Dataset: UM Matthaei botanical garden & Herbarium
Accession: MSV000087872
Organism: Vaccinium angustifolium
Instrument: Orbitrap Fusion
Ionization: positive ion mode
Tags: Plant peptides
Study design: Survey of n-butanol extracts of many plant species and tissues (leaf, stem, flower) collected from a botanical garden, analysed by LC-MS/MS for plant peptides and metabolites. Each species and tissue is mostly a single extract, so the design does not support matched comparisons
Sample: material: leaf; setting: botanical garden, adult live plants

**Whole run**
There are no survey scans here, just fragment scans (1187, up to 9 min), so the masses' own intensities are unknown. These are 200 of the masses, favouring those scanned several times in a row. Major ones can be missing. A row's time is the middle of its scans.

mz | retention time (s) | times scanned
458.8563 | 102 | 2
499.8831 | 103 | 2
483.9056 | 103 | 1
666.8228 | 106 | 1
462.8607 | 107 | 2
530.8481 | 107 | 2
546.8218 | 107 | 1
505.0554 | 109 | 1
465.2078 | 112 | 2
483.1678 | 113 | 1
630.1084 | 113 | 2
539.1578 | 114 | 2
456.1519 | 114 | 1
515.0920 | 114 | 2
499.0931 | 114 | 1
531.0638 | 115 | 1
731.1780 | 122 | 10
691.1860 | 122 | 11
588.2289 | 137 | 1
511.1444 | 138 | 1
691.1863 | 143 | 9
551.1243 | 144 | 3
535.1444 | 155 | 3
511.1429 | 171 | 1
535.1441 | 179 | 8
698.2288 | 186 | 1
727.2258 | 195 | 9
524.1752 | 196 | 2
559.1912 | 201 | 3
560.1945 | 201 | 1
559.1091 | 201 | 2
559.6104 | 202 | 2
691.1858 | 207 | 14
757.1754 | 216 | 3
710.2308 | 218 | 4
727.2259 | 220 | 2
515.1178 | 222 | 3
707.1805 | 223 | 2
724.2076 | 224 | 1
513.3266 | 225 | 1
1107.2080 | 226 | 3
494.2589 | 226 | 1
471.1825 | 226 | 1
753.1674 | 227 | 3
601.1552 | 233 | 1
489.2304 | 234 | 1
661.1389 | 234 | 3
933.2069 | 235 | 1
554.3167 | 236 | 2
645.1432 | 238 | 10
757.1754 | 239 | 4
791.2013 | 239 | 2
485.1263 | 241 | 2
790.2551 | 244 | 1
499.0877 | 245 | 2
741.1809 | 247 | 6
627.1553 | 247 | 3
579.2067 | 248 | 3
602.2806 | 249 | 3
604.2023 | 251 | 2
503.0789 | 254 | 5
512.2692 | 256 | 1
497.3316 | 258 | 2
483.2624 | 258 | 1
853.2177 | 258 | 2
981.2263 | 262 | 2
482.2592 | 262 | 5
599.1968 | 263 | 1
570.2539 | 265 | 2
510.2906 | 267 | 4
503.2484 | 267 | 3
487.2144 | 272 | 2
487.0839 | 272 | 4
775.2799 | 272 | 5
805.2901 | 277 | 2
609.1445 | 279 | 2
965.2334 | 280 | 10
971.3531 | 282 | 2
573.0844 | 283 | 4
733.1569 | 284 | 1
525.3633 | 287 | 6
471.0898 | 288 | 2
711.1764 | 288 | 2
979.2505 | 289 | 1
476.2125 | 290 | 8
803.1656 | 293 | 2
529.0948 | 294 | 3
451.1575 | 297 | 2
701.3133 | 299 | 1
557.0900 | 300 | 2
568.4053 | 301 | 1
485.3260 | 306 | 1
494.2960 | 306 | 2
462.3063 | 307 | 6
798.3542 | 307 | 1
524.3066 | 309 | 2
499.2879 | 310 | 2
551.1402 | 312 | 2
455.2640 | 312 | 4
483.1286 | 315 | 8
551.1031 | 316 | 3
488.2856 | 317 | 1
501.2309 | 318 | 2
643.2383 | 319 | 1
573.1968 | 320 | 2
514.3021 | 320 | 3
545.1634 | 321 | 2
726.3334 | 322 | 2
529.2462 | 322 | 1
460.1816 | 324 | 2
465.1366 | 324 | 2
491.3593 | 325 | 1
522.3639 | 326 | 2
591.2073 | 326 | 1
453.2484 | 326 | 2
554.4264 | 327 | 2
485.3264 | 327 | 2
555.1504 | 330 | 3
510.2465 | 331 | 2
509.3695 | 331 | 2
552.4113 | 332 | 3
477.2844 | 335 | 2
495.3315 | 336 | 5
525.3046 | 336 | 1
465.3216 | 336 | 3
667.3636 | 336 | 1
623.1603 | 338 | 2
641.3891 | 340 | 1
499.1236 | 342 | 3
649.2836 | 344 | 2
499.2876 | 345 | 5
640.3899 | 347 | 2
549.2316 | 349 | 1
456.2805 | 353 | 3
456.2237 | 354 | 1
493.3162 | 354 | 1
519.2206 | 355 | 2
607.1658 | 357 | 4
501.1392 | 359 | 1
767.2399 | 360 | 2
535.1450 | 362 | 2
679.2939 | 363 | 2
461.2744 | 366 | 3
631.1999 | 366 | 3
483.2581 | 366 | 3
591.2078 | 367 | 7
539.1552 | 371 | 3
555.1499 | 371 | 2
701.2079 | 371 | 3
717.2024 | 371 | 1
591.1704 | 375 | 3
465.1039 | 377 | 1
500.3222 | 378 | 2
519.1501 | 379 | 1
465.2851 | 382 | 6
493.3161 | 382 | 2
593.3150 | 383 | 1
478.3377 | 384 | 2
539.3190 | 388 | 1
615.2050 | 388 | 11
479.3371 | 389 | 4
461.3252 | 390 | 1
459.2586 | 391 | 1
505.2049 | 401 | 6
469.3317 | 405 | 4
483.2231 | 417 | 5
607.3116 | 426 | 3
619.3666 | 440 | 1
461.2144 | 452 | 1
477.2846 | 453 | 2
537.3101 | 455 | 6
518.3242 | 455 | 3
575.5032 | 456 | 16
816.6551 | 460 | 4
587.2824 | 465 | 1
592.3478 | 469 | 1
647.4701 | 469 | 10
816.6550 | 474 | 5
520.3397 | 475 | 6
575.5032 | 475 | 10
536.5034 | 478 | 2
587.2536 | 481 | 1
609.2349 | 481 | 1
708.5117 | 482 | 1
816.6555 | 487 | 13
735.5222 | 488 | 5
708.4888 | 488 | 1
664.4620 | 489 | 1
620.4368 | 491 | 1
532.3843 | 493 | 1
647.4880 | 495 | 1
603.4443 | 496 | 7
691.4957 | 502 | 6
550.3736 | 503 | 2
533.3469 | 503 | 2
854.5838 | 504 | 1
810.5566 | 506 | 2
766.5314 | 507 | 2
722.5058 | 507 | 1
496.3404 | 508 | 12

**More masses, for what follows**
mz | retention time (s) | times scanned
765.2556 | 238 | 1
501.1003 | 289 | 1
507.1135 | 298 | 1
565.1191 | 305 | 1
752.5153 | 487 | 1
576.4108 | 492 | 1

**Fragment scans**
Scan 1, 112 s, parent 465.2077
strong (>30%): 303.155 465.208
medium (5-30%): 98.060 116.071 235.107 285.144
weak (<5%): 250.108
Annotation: Tentatively COC1=C(NC(CCC(N)=O)COC2OC(CO)C(O)C(O)C2O)CC(O)(CO)CC1=O or a related isomer (C19H32N2O11, [M+H]+). (p = 0.51).
Peak assignments:
- 465.208 C19H33N2O11+ (precursor)
- 303.155 C13H23N2O6+ loss of C6H10O5
- 285.144 C13H21N2O5+ loss of C6H12O6
- 250.108 C13H16NO4+
- 235.107 C12H15N2O3+
- 116.071 C5H10NO2+
- 98.060 C5H8NO+
Chance of each structure for C19H32N2O11 [M+H]+:
- COC1=C(NC(CCC(N)=O)COC2OC(CO)C(O)C(O)C2O)CC(O)(CO)CC1=O 0.38
- COC1=C(NC(CCC(N)=O)COC2C(CO)OC(O)C(O)C2O)CC(O)(CO)CC1=O 0.18
- COC1=C(NC(CO)CCC(N)=O)CC(CO)(OC2C(CO)OC(O)C(O)C2O)CC1=O 0.03
- other 0.41

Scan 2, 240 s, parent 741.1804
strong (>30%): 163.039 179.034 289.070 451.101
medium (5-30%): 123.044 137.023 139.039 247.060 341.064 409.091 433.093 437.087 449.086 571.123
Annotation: Likely cinchonain IIa, O=C1CC(c2ccc(O)c(O)c2)c2c(cc(O)c3c2OC(c2ccc(O)c(O)c2)C(O)C3c2c(O)cc(O)c3c2OC(c2ccc(O)c(O)c2)C(O)C3)O1 (C39H32O15, [M+H]+). (p = 0.75). Class: Flavonoids.
Peak assignments:
- 571.123 C31H23O11+ loss of C8H10O4
- 451.101 C24H19O9+
- 449.086 C24H17O9+
- 437.087 C23H17O9+
- 433.093 C24H17O8+
- 409.091 C22H17O8+
- 289.070 C15H13O6+
- 247.060 C13H11O5+
- 179.034 C9H7O4+
- 163.039 C9H7O3+
- 139.039 C7H7O3+
- 137.023 C7H5O3+
- 123.044 C7H7O2+
Chance of each structure for C39H32O15 [M+H]+:
- cinchonain IIa, O=C1CC(c2ccc(O)c(O)c2)c2c(cc(O)c3c2OC(c2ccc(O)c(O)c2)C(O)C3c2c(O)cc(O)c3c2OC(c2ccc(O)c(O)c2)C(O)C3)O1 0.75
- other 0.25

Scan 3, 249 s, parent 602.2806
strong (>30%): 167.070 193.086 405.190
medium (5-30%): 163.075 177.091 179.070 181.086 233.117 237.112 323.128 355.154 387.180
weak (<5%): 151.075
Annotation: Tentatively COc1cc(CC(CO)C(COC2OC(CO)C(O)C(O)C2O)Cc2cc(OC)c(O)c(OC)c2)cc(OC)c1O or a related isomer (C28H40O13, [M+NH4]+). (p = 0.51). Class: Lignan glycosides.
Peak assignments:
- 405.190 C22H29O7+ loss of C6H15NO6
- 323.128 C20H19O4+
- 237.112 C13H17O4+
- 233.117 C14H17O3+
- 193.086 C11H13O3+
- 181.086 C10H13O3+
- 179.070 C10H11O3+
- 177.091 C11H13O2+
- 167.070 C9H11O3+
- 163.075 C10H11O2+
- 151.075 C9H11O2+
Chance of each structure for C28H40O13 [M+NH4]+:
- COc1cc(CC(CO)C(COC2OC(CO)C(O)C(O)C2O)Cc2cc(OC)c(O)c(OC)c2)cc(OC)c1O 0.23
- COCC(Cc1cc(OC)c(O)c(OC)c1)C(COC1OC(CO)C(O)C(O)C1O)Cc1cc(O)c(O)c(OC)c1 0.04
- COc1cc(CC(CO)C(CO)Cc2cc(OC)c(OC3OC(CO)C(O)C(O)C3O)c(OC)c2)cc(OC)c1O 0.03
- other 0.70

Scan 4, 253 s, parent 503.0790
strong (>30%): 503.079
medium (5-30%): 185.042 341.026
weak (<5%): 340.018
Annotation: Tentatively Myricetin-3-O-galactoside, O=c1c(OC2OC(CO)C(O)C(O)C2O)c(-c2cc(O)c(O)c(O)c2)oc2cc(O)cc(O)c12 or a related isomer (C21H20O13, [M+Na]+). (p = 0.65).
Peak assignments:
- 503.079 C21H20NaO13+ (precursor)
- 341.026 C15H10NaO8+ loss of C6H10O5
- 340.018 C15H9NaO8+•
- 185.042 C6H10NaO5+

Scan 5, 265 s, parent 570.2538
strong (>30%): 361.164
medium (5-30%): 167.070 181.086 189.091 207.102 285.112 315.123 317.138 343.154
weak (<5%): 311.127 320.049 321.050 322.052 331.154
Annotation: Tentatively COc1cc(C2Oc3c(OC)cc(CCCO)cc3C2COC2OC(CO)C(O)C(O)C2O)cc(OC)c1O or a related isomer (C27H36O12, [M+NH4]+). (p = 0.52).
Peak assignments:
- 361.164 C20H25O6+
- 343.154 C20H23O5+
- 331.154 C19H23O5+
- 317.138 C18H21O5+
- 315.123 C18H19O5+
- 311.127 C19H19O4+
- 285.112 C17H17O4+
- 207.102 C12H15O3+
- 189.091 C12H13O2+
- 181.086 C10H13O3+
- 167.070 C9H11O3+

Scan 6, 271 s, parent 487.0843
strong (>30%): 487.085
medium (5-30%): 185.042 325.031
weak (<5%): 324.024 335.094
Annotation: Tentatively Hyperoside, O=c1c(OC2OC(CO)C(O)C(O)C2O)c(-c2ccc(O)c(O)c2)oc2cc(O)cc(O)c12 or a related isomer (C21H20O12, [M+Na]+). (p = 0.65). Class: Flavonoids.
Peak assignments:
- 487.085 C21H20NaO12+ (precursor)
- 335.094 C20H15O5+
- 325.031 C15H10NaO7+ loss of C6H10O5
- 324.024 C15H9NaO7+•
- 185.042 C6H10NaO5+

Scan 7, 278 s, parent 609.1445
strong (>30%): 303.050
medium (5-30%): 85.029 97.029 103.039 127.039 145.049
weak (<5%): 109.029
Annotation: Tentatively CC(O)(CC(=O)O)CC(=O)OCC1OC(Oc2c(-c3ccc(O)c(O)c3)oc3cc(O)cc(O)c3c2=O)C(O)C(O)C1O or a related isomer (C27H28O16, [M+H]+). (p = 0.52).
Peak assignments:
- 303.050 C15H11O7+
- 145.049 C6H9O4+
- 127.039 C6H7O3+
- 109.029 C6H5O2+
- 103.039 C4H7O3+
- 97.029 C5H5O2+
- 85.029 C4H5O2+
Chance of each structure for C27H28O16 [M+H]+:
- CC(O)(CC(=O)O)CC(=O)OCC1OC(Oc2c(-c3ccc(O)c(O)c3)oc3cc(O)cc(O)c3c2=O)C(O)C(O)C1O 0.34
- other 0.66

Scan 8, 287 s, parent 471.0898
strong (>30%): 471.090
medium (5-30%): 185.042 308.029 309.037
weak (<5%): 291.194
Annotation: [M+Na]+ of C21H20O11; probably Kaempferol-3-O-glucoside, O=c1c(OC2OC(CO)C(O)C(O)C2O)c(-c2ccc(O)cc2)oc2cc(O)cc(O)c12 or a near isomer. (p = 0.80). Class: Flavonoids.
Peak assignments:
- 471.090 C21H20NaO11+ (precursor)
- 309.037 C15H10NaO6+ loss of C6H10O5
- 308.029 C15H9NaO6+•
- 185.042 C6H10NaO5+

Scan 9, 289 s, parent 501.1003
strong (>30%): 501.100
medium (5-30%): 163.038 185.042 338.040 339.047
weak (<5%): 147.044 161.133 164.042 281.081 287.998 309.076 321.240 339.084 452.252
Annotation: Tentatively Isorhamnetin-3-O-glucoside, COc1cc(-c2oc3cc(O)cc(O)c3c(=O)c2OC2OC(CO)C(O)C(O)C2O)ccc1O or a related isomer (C22H22O12, [M+Na]+). (p = 0.62). Class: Flavonoids.
Peak assignments:
- 501.100 C22H22NaO12+ (precursor)
- 339.084 C17H16NaO6+ loss of C5H6O6
- 339.047 C16H12NaO7+ loss of C6H10O5
- 338.040 C16H11NaO7+•
- 309.076 C18H13O5+ loss of C4H9NaO7
- 281.081 C17H13O4+
- 185.042 C6H10NaO5+
- 163.038 C9H7O3+
- 161.133 C12H17+
- 147.044 C9H7O2+

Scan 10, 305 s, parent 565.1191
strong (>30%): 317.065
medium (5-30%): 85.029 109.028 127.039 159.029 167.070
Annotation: [M+H]+ of C25H24O15; probably Isorhamnetin 3-(6''-malonylglucoside), COc1cc(-c2oc3cc(O)cc(O)c3c(=O)c2OC2OC(COC(=O)CC(=O)O)C(O)C(O)C2O)ccc1O or a near isomer. (p = 0.88).
Peak assignments:
- 317.065 C16H13O7+
- 167.070 C9H11O3+
- 159.029 C6H7O5+
- 127.039 C6H7O3+
- 109.028 C6H5O2+
- 85.029 C4H5O2+
Chance of each structure for C25H24O15 [M+H]+:
- Isorhamnetin 3-(6''-malonylglucoside), COc1cc(-c2oc3cc(O)cc(O)c3c(=O)c2OC2OC(COC(=O)CC(=O)O)C(O)C(O)C2O)ccc1O 0.35
- other 0.65

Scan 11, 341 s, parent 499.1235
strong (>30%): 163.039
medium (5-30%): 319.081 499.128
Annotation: [M+H-H2O]+ of C25H24O12: Isochlorogenic acid A, O=C(C=Cc1ccc(O)c(O)c1)OC1CC(O)(C(=O)O)CC(OC(=O)C=Cc2ccc(O)c(O)c2)C1O, or an isomer much like it. (p = 0.93).
Peak assignments:
- 499.128 C25H23O11+ (precursor)
- 319.081 C16H15O7+ loss of C9H8O4
- 163.039 C9H7O3+
Chance of each structure:
- Isochlorogenic acid A, O=C(C=Cc1ccc(O)c(O)c1)OC1CC(O)(C(=O)O)CC(OC(=O)C=Cc2ccc(O)c(O)c2)C1O as [M+H-H2O]+ 0.32
- 3,4-di-O-caffeoylquinic acid, O=C(C=Cc1ccc(O)c(O)c1)OC1CC(O)(C(=O)O)CC(O)C1OC(=O)C=Cc1ccc(O)c(O)c1 as [M+H-H2O]+ 0.06
- Cynarin, O=C(C=Cc1ccc(O)c(O)c1)OC1CC(OC(=O)C=Cc2ccc(O)c(O)c2)(C(=O)O)CC(O)C1O as [M+H-H2O]+ 0.06
- 3,4-Dicaffeoyl-1,5-quinolactone, O=C(C=Cc1ccc(O)c(O)c1)OC1CC2(O)CC(OC2=O)C1OC(=O)C=Cc1ccc(O)c(O)c1 as [M+H]+ 0.05
- other 0.51

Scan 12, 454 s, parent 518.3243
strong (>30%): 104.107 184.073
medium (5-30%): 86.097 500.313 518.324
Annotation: Lipid: LPC 18:3 (C26H48NO7P, [M+H]+).
Peak assignments:
- 518.324 C26H49NO7P+ (precursor)
- 500.313 C26H47NO6P+ loss of H2O
- 184.073 C5H15NO4P+
- 104.107 C5H14NO+
- 86.097 C5H12N+

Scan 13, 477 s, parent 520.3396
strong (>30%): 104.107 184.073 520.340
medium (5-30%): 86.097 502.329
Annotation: Lipid: LPC 18:2 (C26H50NO7P, [M+H]+).
Peak assignments:
- 520.340 C26H51NO7P+ (precursor)
- 502.329 C26H49NO6P+ loss of H2O
- 184.073 C5H15NO4P+
- 104.107 C5H14NO+
- 86.097 C5H12N+

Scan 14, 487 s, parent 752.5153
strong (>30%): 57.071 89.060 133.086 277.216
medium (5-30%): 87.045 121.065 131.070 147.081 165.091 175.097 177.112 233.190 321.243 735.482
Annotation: Likely CC(C)(C)CC(C)(C)c1ccc(OCCOCCOCCOCCOCCOCCOCCOCCOCCOCCOCCOCCO)cc1 (C38H70O13, [M+NH4]+). (p = 0.73).
Peak assignments:
- 321.243 C20H33O3+
- 277.216 C18H29O2+
- 233.190 C16H25O+
- 177.112 C8H17O4+
- 175.097 C8H15O4+
- 165.091 C10H13O2+
- 147.081 C10H11O+
- 133.086 C6H13O3+
- 131.070 C6H11O3+
- 121.065 C8H9O+
- 89.060 C4H9O2+
- 87.045 C4H7O2+
- 57.071 C4H9+
Chance of each structure for C38H70O13 [M+NH4]+:
- CC(C)(C)CC(C)(C)c1ccc(OCCOCCOCCOCCOCCOCCOCCOCCOCCOCCOCCOCCO)cc1 0.73
- CCCCCCCCc1ccc(OCCOCCOCCOCCOCCOCCOCCOCCOCCOCCOCCOCCO)cc1 0.04
- other 0.23

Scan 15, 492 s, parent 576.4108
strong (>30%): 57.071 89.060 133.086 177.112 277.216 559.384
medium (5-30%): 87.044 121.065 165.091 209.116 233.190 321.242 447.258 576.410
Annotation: [M+NH4]+ of C30H54O9; best candidate, uncertain: Anapoe-X-114, CC(C)(C)CC(C)(C)c1ccc(OCCOCCOCCOCCOCCOCCOCCOCCO)cc1. (p = 0.54).
Peak assignments:
- 576.410 C30H58NO9+ (precursor)
- 559.384 C30H55O9+ loss of NH3
- 447.258 C22H39O9+ loss of C8H19N
- 277.216 C18H29O2+
- 233.190 C16H25O+
- 177.112 C8H17O4+
- 165.091 C10H13O2+
- 133.086 C6H13O3+
- 121.065 C8H9O+
- 89.060 C4H9O2+
- 87.044 C4H7O2+
- 57.071 C4H9+
Chance of each structure for C30H54O9 [M+NH4]+:
- Anapoe-X-114, CC(C)(C)CC(C)(C)c1ccc(OCCOCCOCCOCCOCCOCCOCCOCCO)cc1 0.54
- CCCCCCCCc1ccc(OCCOCCOCCOCCOCCOCCOCCOCCO)cc1 0.11
- other 0.35

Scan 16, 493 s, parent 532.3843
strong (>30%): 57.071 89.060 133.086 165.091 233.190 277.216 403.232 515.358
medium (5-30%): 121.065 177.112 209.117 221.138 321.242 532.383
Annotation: Likely CC(C)(C)CC(C)(C)c1ccc(OCCOCCOCCOCCOCCOCCOCCO)cc1 (C28H50O8, [M+NH4]+). (p = 0.79). Class: Benzene and substituted derivatives.
Peak assignments:
- 532.383 C28H54NO8+ (precursor)
- 515.358 C28H51O8+ loss of NH3
- 403.232 C20H35O8+ loss of C8H19N
- 277.216 C18H29O2+
- 233.190 C16H25O+
- 209.117 C12H17O3+
- 165.091 C10H13O2+
- 121.065 C8H9O+
- 57.071 C4H9+
Chance of each structure for C28H50O8 [M+NH4]+:
- CC(C)(C)CC(C)(C)c1ccc(OCCOCCOCCOCCOCCOCCOCCO)cc1 0.79
- other 0.21

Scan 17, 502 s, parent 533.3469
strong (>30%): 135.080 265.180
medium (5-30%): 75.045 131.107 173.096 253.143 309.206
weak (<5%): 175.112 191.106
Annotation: Likely CCCCOCCOCC(O)COc1ccc(C(C)(C)c2ccc(OCC(O)COCCCC)cc2)cc1 (C31H48O7, [M+H]+). (p = 0.74).
Peak assignments:
- 309.206 C18H29O4+
- 265.180 C16H25O3+
- 253.143 C14H21O4+
- 191.106 C12H15O2+
- 175.112 C12H15O+
- 173.096 C12H13O+
- 135.080 C9H11O+
- 131.107 C7H15O2+
- 75.045 C3H7O2+
Chance of each structure for C31H48O7 [M+H]+:
- CCCCOCCOCC(O)COc1ccc(C(C)(C)c2ccc(OCC(O)COCCCC)cc2)cc1 0.74
- other 0.26

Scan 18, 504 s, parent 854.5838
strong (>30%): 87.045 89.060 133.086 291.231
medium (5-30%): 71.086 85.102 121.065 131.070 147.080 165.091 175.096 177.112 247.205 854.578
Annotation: Tentatively CCCCCCCCCc1ccc(OCCOCCOCCOCCOCCOCCOCCOCCOCCOCCOCCOCCOCCOCCO)cc1 or a related isomer (C43H80O15, [M+NH4]+). (p = 0.52).
Peak assignments:
- 854.578 C43H84NO15+ (precursor)
- 291.231 C19H31O2+
- 247.205 C17H27O+
- 177.112 C8H17O4+
- 175.096 C8H15O4+
- 165.091 C10H13O2+
- 147.080 C10H11O+
- 133.086 C6H13O3+
- 131.070 C6H11O3+
- 121.065 C8H9O+
- 89.060 C4H9O2+
- 87.045 C4H7O2+
- 85.102 C6H13+
- 71.086 C5H11+
Chance of each structure for C43H80O15 [M+NH4]+:
- CCCCCCCCCc1ccc(OCCOCCOCCOCCOCCOCCOCCOCCOCCOCCOCCOCCOCCOCCO)cc1 0.33
- CCC(C)CCC(CC)c1ccc(OCCOCCOCCOCCOCCOCCOCCOCCOCCOCCOCCOCCOCCOCCO)cc1 0.06
- CCCCCCC(C)(C)c1ccc(OCCOCCOCCOCCOCCOCCOCCOCCOCCOCCOCCOCCOCCOCCO)cc1 0.04
- other 0.57

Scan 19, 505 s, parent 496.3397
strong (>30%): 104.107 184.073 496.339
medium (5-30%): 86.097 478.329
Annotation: Lipid: LPC 16:0 (C24H50NO7P, [M+H]+). The spectrum gives chain length, not branching or attachment site.
Peak assignments:
- 496.339 C24H51NO7P+ (precursor)
- 478.329 C24H49NO6P+ loss of H2O
- 184.073 C5H15NO4P+
- 104.107 C5H14NO+
- 86.097 C5H12N+

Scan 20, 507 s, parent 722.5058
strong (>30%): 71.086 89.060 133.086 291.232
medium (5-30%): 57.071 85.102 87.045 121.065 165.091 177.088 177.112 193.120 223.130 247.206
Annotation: Tentatively CCCCCCCCCc1ccc(OCCOCCOCCOCCOCCOCCOCCOCCOCCOCCOCCO)cc1 or a related isomer (C37H68O12, [M+NH4]+). (p = 0.52). Class: Phenol ethers.
Peak assignments:
- 291.232 C19H31O2+
- 247.206 C17H27O+
- 177.112 C8H17O4+
- 165.091 C10H13O2+
- 133.086 C6H13O3+
- 121.065 C8H9O+
- 89.060 C4H9O2+
- 87.045 C4H7O2+
- 85.102 C6H13+
- 71.086 C5H11+
- 57.071 C4H9+
Chance of each structure for C37H68O12 [M+NH4]+:
- CCCCCCCCCc1ccc(OCCOCCOCCOCCOCCOCCOCCOCCOCCOCCOCCO)cc1 0.37
- CCCCCCC(C)(C)c1ccc(OCCOCCOCCOCCOCCOCCOCCOCCOCCOCCOCCO)cc1 0.11
- CCC(C)CCC(CC)c1ccc(OCCOCCOCCOCCOCCOCCOCCOCCOCCOCCOCCO)cc1 0.06
- other 0.46

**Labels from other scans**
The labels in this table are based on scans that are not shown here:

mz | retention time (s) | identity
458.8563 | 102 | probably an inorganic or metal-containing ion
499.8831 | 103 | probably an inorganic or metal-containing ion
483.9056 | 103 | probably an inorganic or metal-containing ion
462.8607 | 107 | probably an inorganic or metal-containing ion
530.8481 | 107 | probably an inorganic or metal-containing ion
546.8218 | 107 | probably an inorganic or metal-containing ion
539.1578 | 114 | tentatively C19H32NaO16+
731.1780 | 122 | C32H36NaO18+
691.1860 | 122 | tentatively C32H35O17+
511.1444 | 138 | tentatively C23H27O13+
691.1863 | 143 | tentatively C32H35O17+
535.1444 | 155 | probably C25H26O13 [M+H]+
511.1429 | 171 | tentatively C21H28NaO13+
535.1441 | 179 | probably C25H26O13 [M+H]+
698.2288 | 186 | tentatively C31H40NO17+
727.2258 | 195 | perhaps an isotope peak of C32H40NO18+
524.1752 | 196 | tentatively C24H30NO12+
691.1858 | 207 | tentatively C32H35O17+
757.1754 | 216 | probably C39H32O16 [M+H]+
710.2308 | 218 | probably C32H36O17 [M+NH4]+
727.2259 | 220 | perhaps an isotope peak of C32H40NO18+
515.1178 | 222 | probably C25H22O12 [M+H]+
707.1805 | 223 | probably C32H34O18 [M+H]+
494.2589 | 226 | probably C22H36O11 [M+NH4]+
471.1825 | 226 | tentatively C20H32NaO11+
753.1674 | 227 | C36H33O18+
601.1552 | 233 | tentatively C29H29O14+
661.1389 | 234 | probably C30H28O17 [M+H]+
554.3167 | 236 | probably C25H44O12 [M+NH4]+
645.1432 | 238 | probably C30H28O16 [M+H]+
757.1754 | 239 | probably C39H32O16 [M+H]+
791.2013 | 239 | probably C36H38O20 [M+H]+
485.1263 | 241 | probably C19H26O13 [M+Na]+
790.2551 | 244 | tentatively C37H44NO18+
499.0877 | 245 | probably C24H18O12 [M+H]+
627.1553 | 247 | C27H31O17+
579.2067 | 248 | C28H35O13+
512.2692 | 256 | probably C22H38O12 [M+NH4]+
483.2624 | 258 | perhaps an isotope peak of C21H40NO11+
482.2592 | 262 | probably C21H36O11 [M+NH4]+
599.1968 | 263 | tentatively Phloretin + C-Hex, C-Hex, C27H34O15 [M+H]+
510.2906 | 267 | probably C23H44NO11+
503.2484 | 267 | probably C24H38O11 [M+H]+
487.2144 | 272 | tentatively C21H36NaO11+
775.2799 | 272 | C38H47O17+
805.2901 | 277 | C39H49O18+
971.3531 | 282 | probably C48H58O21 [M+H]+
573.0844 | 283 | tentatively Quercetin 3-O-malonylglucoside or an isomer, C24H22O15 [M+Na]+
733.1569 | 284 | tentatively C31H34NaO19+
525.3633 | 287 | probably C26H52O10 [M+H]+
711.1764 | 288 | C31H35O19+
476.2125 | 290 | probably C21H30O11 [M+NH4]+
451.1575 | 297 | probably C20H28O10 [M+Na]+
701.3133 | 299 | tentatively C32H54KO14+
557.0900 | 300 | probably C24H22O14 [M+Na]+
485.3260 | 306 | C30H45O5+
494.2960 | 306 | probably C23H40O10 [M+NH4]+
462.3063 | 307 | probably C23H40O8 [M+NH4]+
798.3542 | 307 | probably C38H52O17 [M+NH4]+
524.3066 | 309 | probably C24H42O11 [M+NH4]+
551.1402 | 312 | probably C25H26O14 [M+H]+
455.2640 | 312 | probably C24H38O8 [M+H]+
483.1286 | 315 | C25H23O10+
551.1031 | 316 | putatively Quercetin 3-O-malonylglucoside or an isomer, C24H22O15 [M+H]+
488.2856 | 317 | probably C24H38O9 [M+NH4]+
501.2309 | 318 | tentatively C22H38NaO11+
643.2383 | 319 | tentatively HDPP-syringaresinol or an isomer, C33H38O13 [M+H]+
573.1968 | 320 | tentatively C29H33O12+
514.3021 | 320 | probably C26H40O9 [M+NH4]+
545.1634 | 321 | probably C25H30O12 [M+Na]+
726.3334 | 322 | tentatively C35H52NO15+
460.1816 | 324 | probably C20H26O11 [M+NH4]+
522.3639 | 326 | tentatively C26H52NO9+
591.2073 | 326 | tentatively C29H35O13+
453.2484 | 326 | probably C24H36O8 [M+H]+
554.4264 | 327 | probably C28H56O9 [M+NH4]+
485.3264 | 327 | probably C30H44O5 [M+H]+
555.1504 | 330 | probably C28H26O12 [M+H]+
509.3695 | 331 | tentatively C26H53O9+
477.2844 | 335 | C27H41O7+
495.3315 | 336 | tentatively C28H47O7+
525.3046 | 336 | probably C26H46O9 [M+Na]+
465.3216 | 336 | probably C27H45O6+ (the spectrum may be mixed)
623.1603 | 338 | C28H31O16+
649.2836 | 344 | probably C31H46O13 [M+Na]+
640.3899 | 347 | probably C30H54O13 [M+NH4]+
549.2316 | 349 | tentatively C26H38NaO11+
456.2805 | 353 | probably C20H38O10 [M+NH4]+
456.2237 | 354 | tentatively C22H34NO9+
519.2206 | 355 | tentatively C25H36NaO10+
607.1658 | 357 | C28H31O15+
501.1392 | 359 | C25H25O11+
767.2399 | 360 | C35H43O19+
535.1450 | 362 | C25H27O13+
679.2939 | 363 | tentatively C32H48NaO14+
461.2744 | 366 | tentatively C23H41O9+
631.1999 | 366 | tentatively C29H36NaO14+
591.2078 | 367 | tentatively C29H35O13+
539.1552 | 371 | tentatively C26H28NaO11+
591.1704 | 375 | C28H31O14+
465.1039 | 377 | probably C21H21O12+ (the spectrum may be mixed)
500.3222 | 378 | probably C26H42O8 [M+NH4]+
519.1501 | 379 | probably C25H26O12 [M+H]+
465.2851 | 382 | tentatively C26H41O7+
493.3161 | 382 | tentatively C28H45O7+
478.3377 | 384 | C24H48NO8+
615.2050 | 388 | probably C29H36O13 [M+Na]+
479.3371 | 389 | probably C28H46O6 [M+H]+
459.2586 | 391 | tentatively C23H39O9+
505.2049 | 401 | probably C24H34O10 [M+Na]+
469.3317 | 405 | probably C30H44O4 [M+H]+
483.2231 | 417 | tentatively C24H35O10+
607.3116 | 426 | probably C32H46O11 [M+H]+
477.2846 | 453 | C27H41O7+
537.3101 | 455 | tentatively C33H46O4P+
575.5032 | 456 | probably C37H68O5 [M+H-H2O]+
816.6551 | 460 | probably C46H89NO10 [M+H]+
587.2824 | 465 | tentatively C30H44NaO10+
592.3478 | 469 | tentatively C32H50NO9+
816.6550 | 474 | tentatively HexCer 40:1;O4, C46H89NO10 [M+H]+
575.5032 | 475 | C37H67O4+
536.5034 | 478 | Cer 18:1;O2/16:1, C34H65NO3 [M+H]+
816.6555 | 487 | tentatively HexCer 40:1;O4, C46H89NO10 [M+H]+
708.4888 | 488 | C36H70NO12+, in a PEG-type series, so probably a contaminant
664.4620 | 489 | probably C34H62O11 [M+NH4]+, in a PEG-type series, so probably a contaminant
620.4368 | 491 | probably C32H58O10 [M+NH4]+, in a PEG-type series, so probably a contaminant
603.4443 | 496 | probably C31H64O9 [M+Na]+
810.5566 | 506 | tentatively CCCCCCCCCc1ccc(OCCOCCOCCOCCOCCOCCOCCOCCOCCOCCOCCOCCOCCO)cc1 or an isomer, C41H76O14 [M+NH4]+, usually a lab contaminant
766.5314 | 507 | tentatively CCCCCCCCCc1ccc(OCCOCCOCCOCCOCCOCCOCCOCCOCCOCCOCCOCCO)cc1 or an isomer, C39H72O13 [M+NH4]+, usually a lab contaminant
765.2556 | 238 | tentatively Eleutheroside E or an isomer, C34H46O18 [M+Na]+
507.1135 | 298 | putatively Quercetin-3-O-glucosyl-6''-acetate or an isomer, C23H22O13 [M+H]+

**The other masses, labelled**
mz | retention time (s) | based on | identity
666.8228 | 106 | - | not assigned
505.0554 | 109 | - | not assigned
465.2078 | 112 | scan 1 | tentatively COC1=C(NC(CCC(N)=O)COC2OC(CO)C(O)C(O)C2O)CC(O)(CO)CC1=O or an isomer, C19H32N2O11 [M+H]+
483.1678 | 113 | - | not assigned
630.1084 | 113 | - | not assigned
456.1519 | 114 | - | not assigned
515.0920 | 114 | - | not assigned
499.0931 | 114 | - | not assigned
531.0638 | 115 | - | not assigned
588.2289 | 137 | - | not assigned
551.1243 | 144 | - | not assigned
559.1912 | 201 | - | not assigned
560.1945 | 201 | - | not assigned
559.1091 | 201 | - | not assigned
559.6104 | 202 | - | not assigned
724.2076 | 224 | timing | probably [M+NH4]+ of the molecule that gives 707.1805 (C32H34O18)
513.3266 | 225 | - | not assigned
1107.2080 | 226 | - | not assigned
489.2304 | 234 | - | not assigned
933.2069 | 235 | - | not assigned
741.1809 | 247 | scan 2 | likely cinchonain IIa, C39H32O15 [M+H]+
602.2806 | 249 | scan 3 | tentatively COc1cc(CC(CO)C(COC2OC(CO)C(O)C(O)C2O)Cc2cc(OC)c(O)c(OC)c2)cc(OC)c1O or an isomer, C28H40O13 [M+NH4]+
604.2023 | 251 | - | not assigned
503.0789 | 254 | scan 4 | tentatively Myricetin-3-O-galactoside or an isomer, C21H20O13 [M+Na]+
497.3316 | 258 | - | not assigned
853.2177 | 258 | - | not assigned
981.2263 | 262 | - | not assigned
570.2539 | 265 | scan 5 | tentatively COc1cc(C2Oc3c(OC)cc(CCCO)cc3C2COC2OC(CO)C(O)C(O)C2O)cc(OC)c1O or an isomer, C27H36O12 [M+NH4]+
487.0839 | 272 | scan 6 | tentatively Hyperoside or an isomer, C21H20O12 [M+Na]+
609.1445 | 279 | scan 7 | tentatively CC(O)(CC(=O)O)CC(=O)OCC1OC(Oc2c(-c3ccc(O)c(O)c3)oc3cc(O)cc(O)c3c2=O)C(O)C(O)C1O or an isomer, C27H28O16 [M+H]+
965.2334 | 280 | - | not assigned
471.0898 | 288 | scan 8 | likely Kaempferol-3-O-glucoside or an isomer, C21H20O11 [M+Na]+
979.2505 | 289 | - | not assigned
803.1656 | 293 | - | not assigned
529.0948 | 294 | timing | probably [M+Na]+ of the molecule that gives 507.1135 (putatively Quercetin-3-O-glucosyl-6''-acetate or an isomer)
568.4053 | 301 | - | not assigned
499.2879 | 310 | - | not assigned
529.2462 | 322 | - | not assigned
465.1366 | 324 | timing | probably [M+Na]+ of the molecule that gives 460.1816 (C20H26O11)
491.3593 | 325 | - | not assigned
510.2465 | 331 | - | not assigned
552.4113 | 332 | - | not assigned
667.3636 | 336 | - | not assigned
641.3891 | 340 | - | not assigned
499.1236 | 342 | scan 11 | Isochlorogenic acid A or an isomer, C25H24O12 [M+H-H2O]+
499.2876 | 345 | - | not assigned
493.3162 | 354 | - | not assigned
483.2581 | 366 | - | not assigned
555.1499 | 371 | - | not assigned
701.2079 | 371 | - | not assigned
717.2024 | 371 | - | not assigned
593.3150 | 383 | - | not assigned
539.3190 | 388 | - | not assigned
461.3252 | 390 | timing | probably [M+H-H2O]+ of the molecule that gives 479.3371 (C28H46O6)
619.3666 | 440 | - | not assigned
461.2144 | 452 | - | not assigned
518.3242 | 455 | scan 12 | LPC 18:3, C26H48NO7P [M+H]+
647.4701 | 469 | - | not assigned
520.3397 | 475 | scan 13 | LPC 18:2, C26H50NO7P [M+H]+
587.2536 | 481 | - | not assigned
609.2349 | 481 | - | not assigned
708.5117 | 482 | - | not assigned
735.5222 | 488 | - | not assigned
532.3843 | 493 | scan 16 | likely CC(C)(C)CC(C)(C)c1ccc(OCCOCCOCCOCCOCCOCCOCCO)cc1, C28H50O8 [M+NH4]+, usually a lab contaminant
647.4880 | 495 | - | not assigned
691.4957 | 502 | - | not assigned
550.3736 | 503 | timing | probably [M+NH4]+ of the molecule that gives 533.3469 (C31H48O7), usually a lab contaminant
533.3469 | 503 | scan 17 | likely CCCCOCCOCC(O)COc1ccc(C(C)(C)c2ccc(OCC(O)COCCCC)cc2)cc1, C31H48O7 [M+H]+, usually a lab contaminant
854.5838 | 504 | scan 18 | tentatively CCCCCCCCCc1ccc(OCCOCCOCCOCCOCCOCCOCCOCCOCCOCCOCCOCCOCCOCCO)cc1 or an isomer, C43H80O15 [M+NH4]+, usually a lab contaminant
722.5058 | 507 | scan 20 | tentatively CCCCCCCCCc1ccc(OCCOCCOCCOCCOCCOCCOCCOCCOCCOCCOCCO)cc1 or an isomer, C37H68O12 [M+NH4]+, usually a lab contaminant
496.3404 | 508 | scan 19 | LPC 16:0, C24H50NO7P [M+H]+
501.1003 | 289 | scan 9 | tentatively Isorhamnetin-3-O-glucoside or an isomer, C22H22O12 [M+Na]+
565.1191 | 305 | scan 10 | likely Isorhamnetin 3-(6''-malonylglucoside) or an isomer, C25H24O15 [M+H]+
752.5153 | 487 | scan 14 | likely CC(C)(C)CC(C)(C)c1ccc(OCCOCCOCCOCCOCCOCCOCCOCCOCCOCCOCCOCCO)cc1, C38H70O13 [M+NH4]+, usually a lab contaminant
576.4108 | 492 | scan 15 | tentatively Anapoe-X-114, C30H54O9 [M+NH4]+, usually a lab contaminant

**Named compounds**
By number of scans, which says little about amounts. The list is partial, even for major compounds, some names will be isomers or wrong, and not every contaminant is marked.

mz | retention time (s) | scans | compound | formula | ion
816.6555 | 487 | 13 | tentatively HexCer 40:1;O4 | C46H89NO10 | [M+H]+
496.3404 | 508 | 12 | LPC 16:0 | C24H50NO7P | [M+H]+
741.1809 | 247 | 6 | likely cinchonain IIa | C39H32O15 | [M+H]+
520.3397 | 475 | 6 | LPC 18:2 | C26H50NO7P | [M+H]+
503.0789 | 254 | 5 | tentatively Myricetin-3-O-galactoside or an isomer | C21H20O13 | [M+Na]+
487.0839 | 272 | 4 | tentatively Hyperoside or an isomer | C21H20O12 | [M+Na]+
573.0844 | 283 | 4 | tentatively Quercetin 3-O-malonylglucoside or an isomer | C24H22O15 | [M+Na]+
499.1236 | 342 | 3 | Isochlorogenic acid A or an isomer | C25H24O12 | [M+H-H2O]+
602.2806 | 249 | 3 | tentatively COc1cc(CC(CO)C(COC2OC(CO)C(O)C(O)C2O)Cc2cc(OC)c(O)c(OC)c2)cc(OC)c1O or an isomer | C28H40O13 | [M+NH4]+
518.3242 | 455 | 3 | LPC 18:3 | C26H48NO7P | [M+H]+
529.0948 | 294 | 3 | putatively Quercetin-3-O-glucosyl-6''-acetate or an isomer | C23H22O13 | probably [M+Na]+
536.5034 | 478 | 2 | Cer 18:1;O2/16:1 | C34H65NO3 | [M+H]+
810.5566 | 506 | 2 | tentatively CCCCCCCCCc1ccc(OCCOCCOCCOCCOCCOCCOCCOCCOCCOCCOCCOCCOCCO)cc1 or an isomer, usually a lab contaminant | C41H76O14 | [M+NH4]+
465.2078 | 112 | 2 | tentatively COC1=C(NC(CCC(N)=O)COC2OC(CO)C(O)C(O)C2O)CC(O)(CO)CC1=O or an isomer | C19H32N2O11 | [M+H]+
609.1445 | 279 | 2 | tentatively CC(O)(CC(=O)O)CC(=O)OCC1OC(Oc2c(-c3ccc(O)c(O)c3)oc3cc(O)cc(O)c3c2=O)C(O)C(O)C1O or an isomer | C27H28O16 | [M+H]+
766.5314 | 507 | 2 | tentatively CCCCCCCCCc1ccc(OCCOCCOCCOCCOCCOCCOCCOCCOCCOCCOCCOCCO)cc1 or an isomer, usually a lab contaminant | C39H72O13 | [M+NH4]+
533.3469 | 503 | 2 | likely CCCCOCCOCC(O)COc1ccc(C(C)(C)c2ccc(OCC(O)COCCCC)cc2)cc1, usually a lab contaminant | C31H48O7 | [M+H]+
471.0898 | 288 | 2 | likely Kaempferol-3-O-glucoside or an isomer | C21H20O11 | [M+Na]+
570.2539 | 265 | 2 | tentatively COc1cc(C2Oc3c(OC)cc(CCCO)cc3C2COC2OC(CO)C(O)C(O)C2O)cc(OC)c1O or an isomer | C27H36O12 | [M+NH4]+
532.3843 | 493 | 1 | likely CC(C)(C)CC(C)(C)c1ccc(OCCOCCOCCOCCOCCOCCOCCO)cc1, usually a lab contaminant | C28H50O8 | [M+NH4]+
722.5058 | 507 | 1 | tentatively CCCCCCCCCc1ccc(OCCOCCOCCOCCOCCOCCOCCOCCOCCOCCOCCO)cc1 or an isomer, usually a lab contaminant | C37H68O12 | [M+NH4]+
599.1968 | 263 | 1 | tentatively Phloretin + C-Hex, C-Hex | C27H34O15 | [M+H]+
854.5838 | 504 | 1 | tentatively CCCCCCCCCc1ccc(OCCOCCOCCOCCOCCOCCOCCOCCOCCOCCOCCOCCOCCOCCO)cc1 or an isomer, usually a lab contaminant | C43H80O15 | [M+NH4]+
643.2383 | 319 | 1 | tentatively HDPP-syringaresinol or an isomer | C33H38O13 | [M+H]+
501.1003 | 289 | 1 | tentatively Isorhamnetin-3-O-glucoside or an isomer | C22H22O12 | [M+Na]+
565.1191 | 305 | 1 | likely Isorhamnetin 3-(6''-malonylglucoside) or an isomer | C25H24O15 | [M+H]+
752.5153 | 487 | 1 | likely CC(C)(C)CC(C)(C)c1ccc(OCCOCCOCCOCCOCCOCCOCCOCCOCCOCCOCCOCCO)cc1, usually a lab contaminant | C38H70O13 | [M+NH4]+
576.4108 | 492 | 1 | tentatively Anapoe-X-114, usually a lab contaminant | C30H54O9 | [M+NH4]+
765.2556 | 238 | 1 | tentatively Eleutheroside E or an isomer | C34H46O18 | [M+Na]+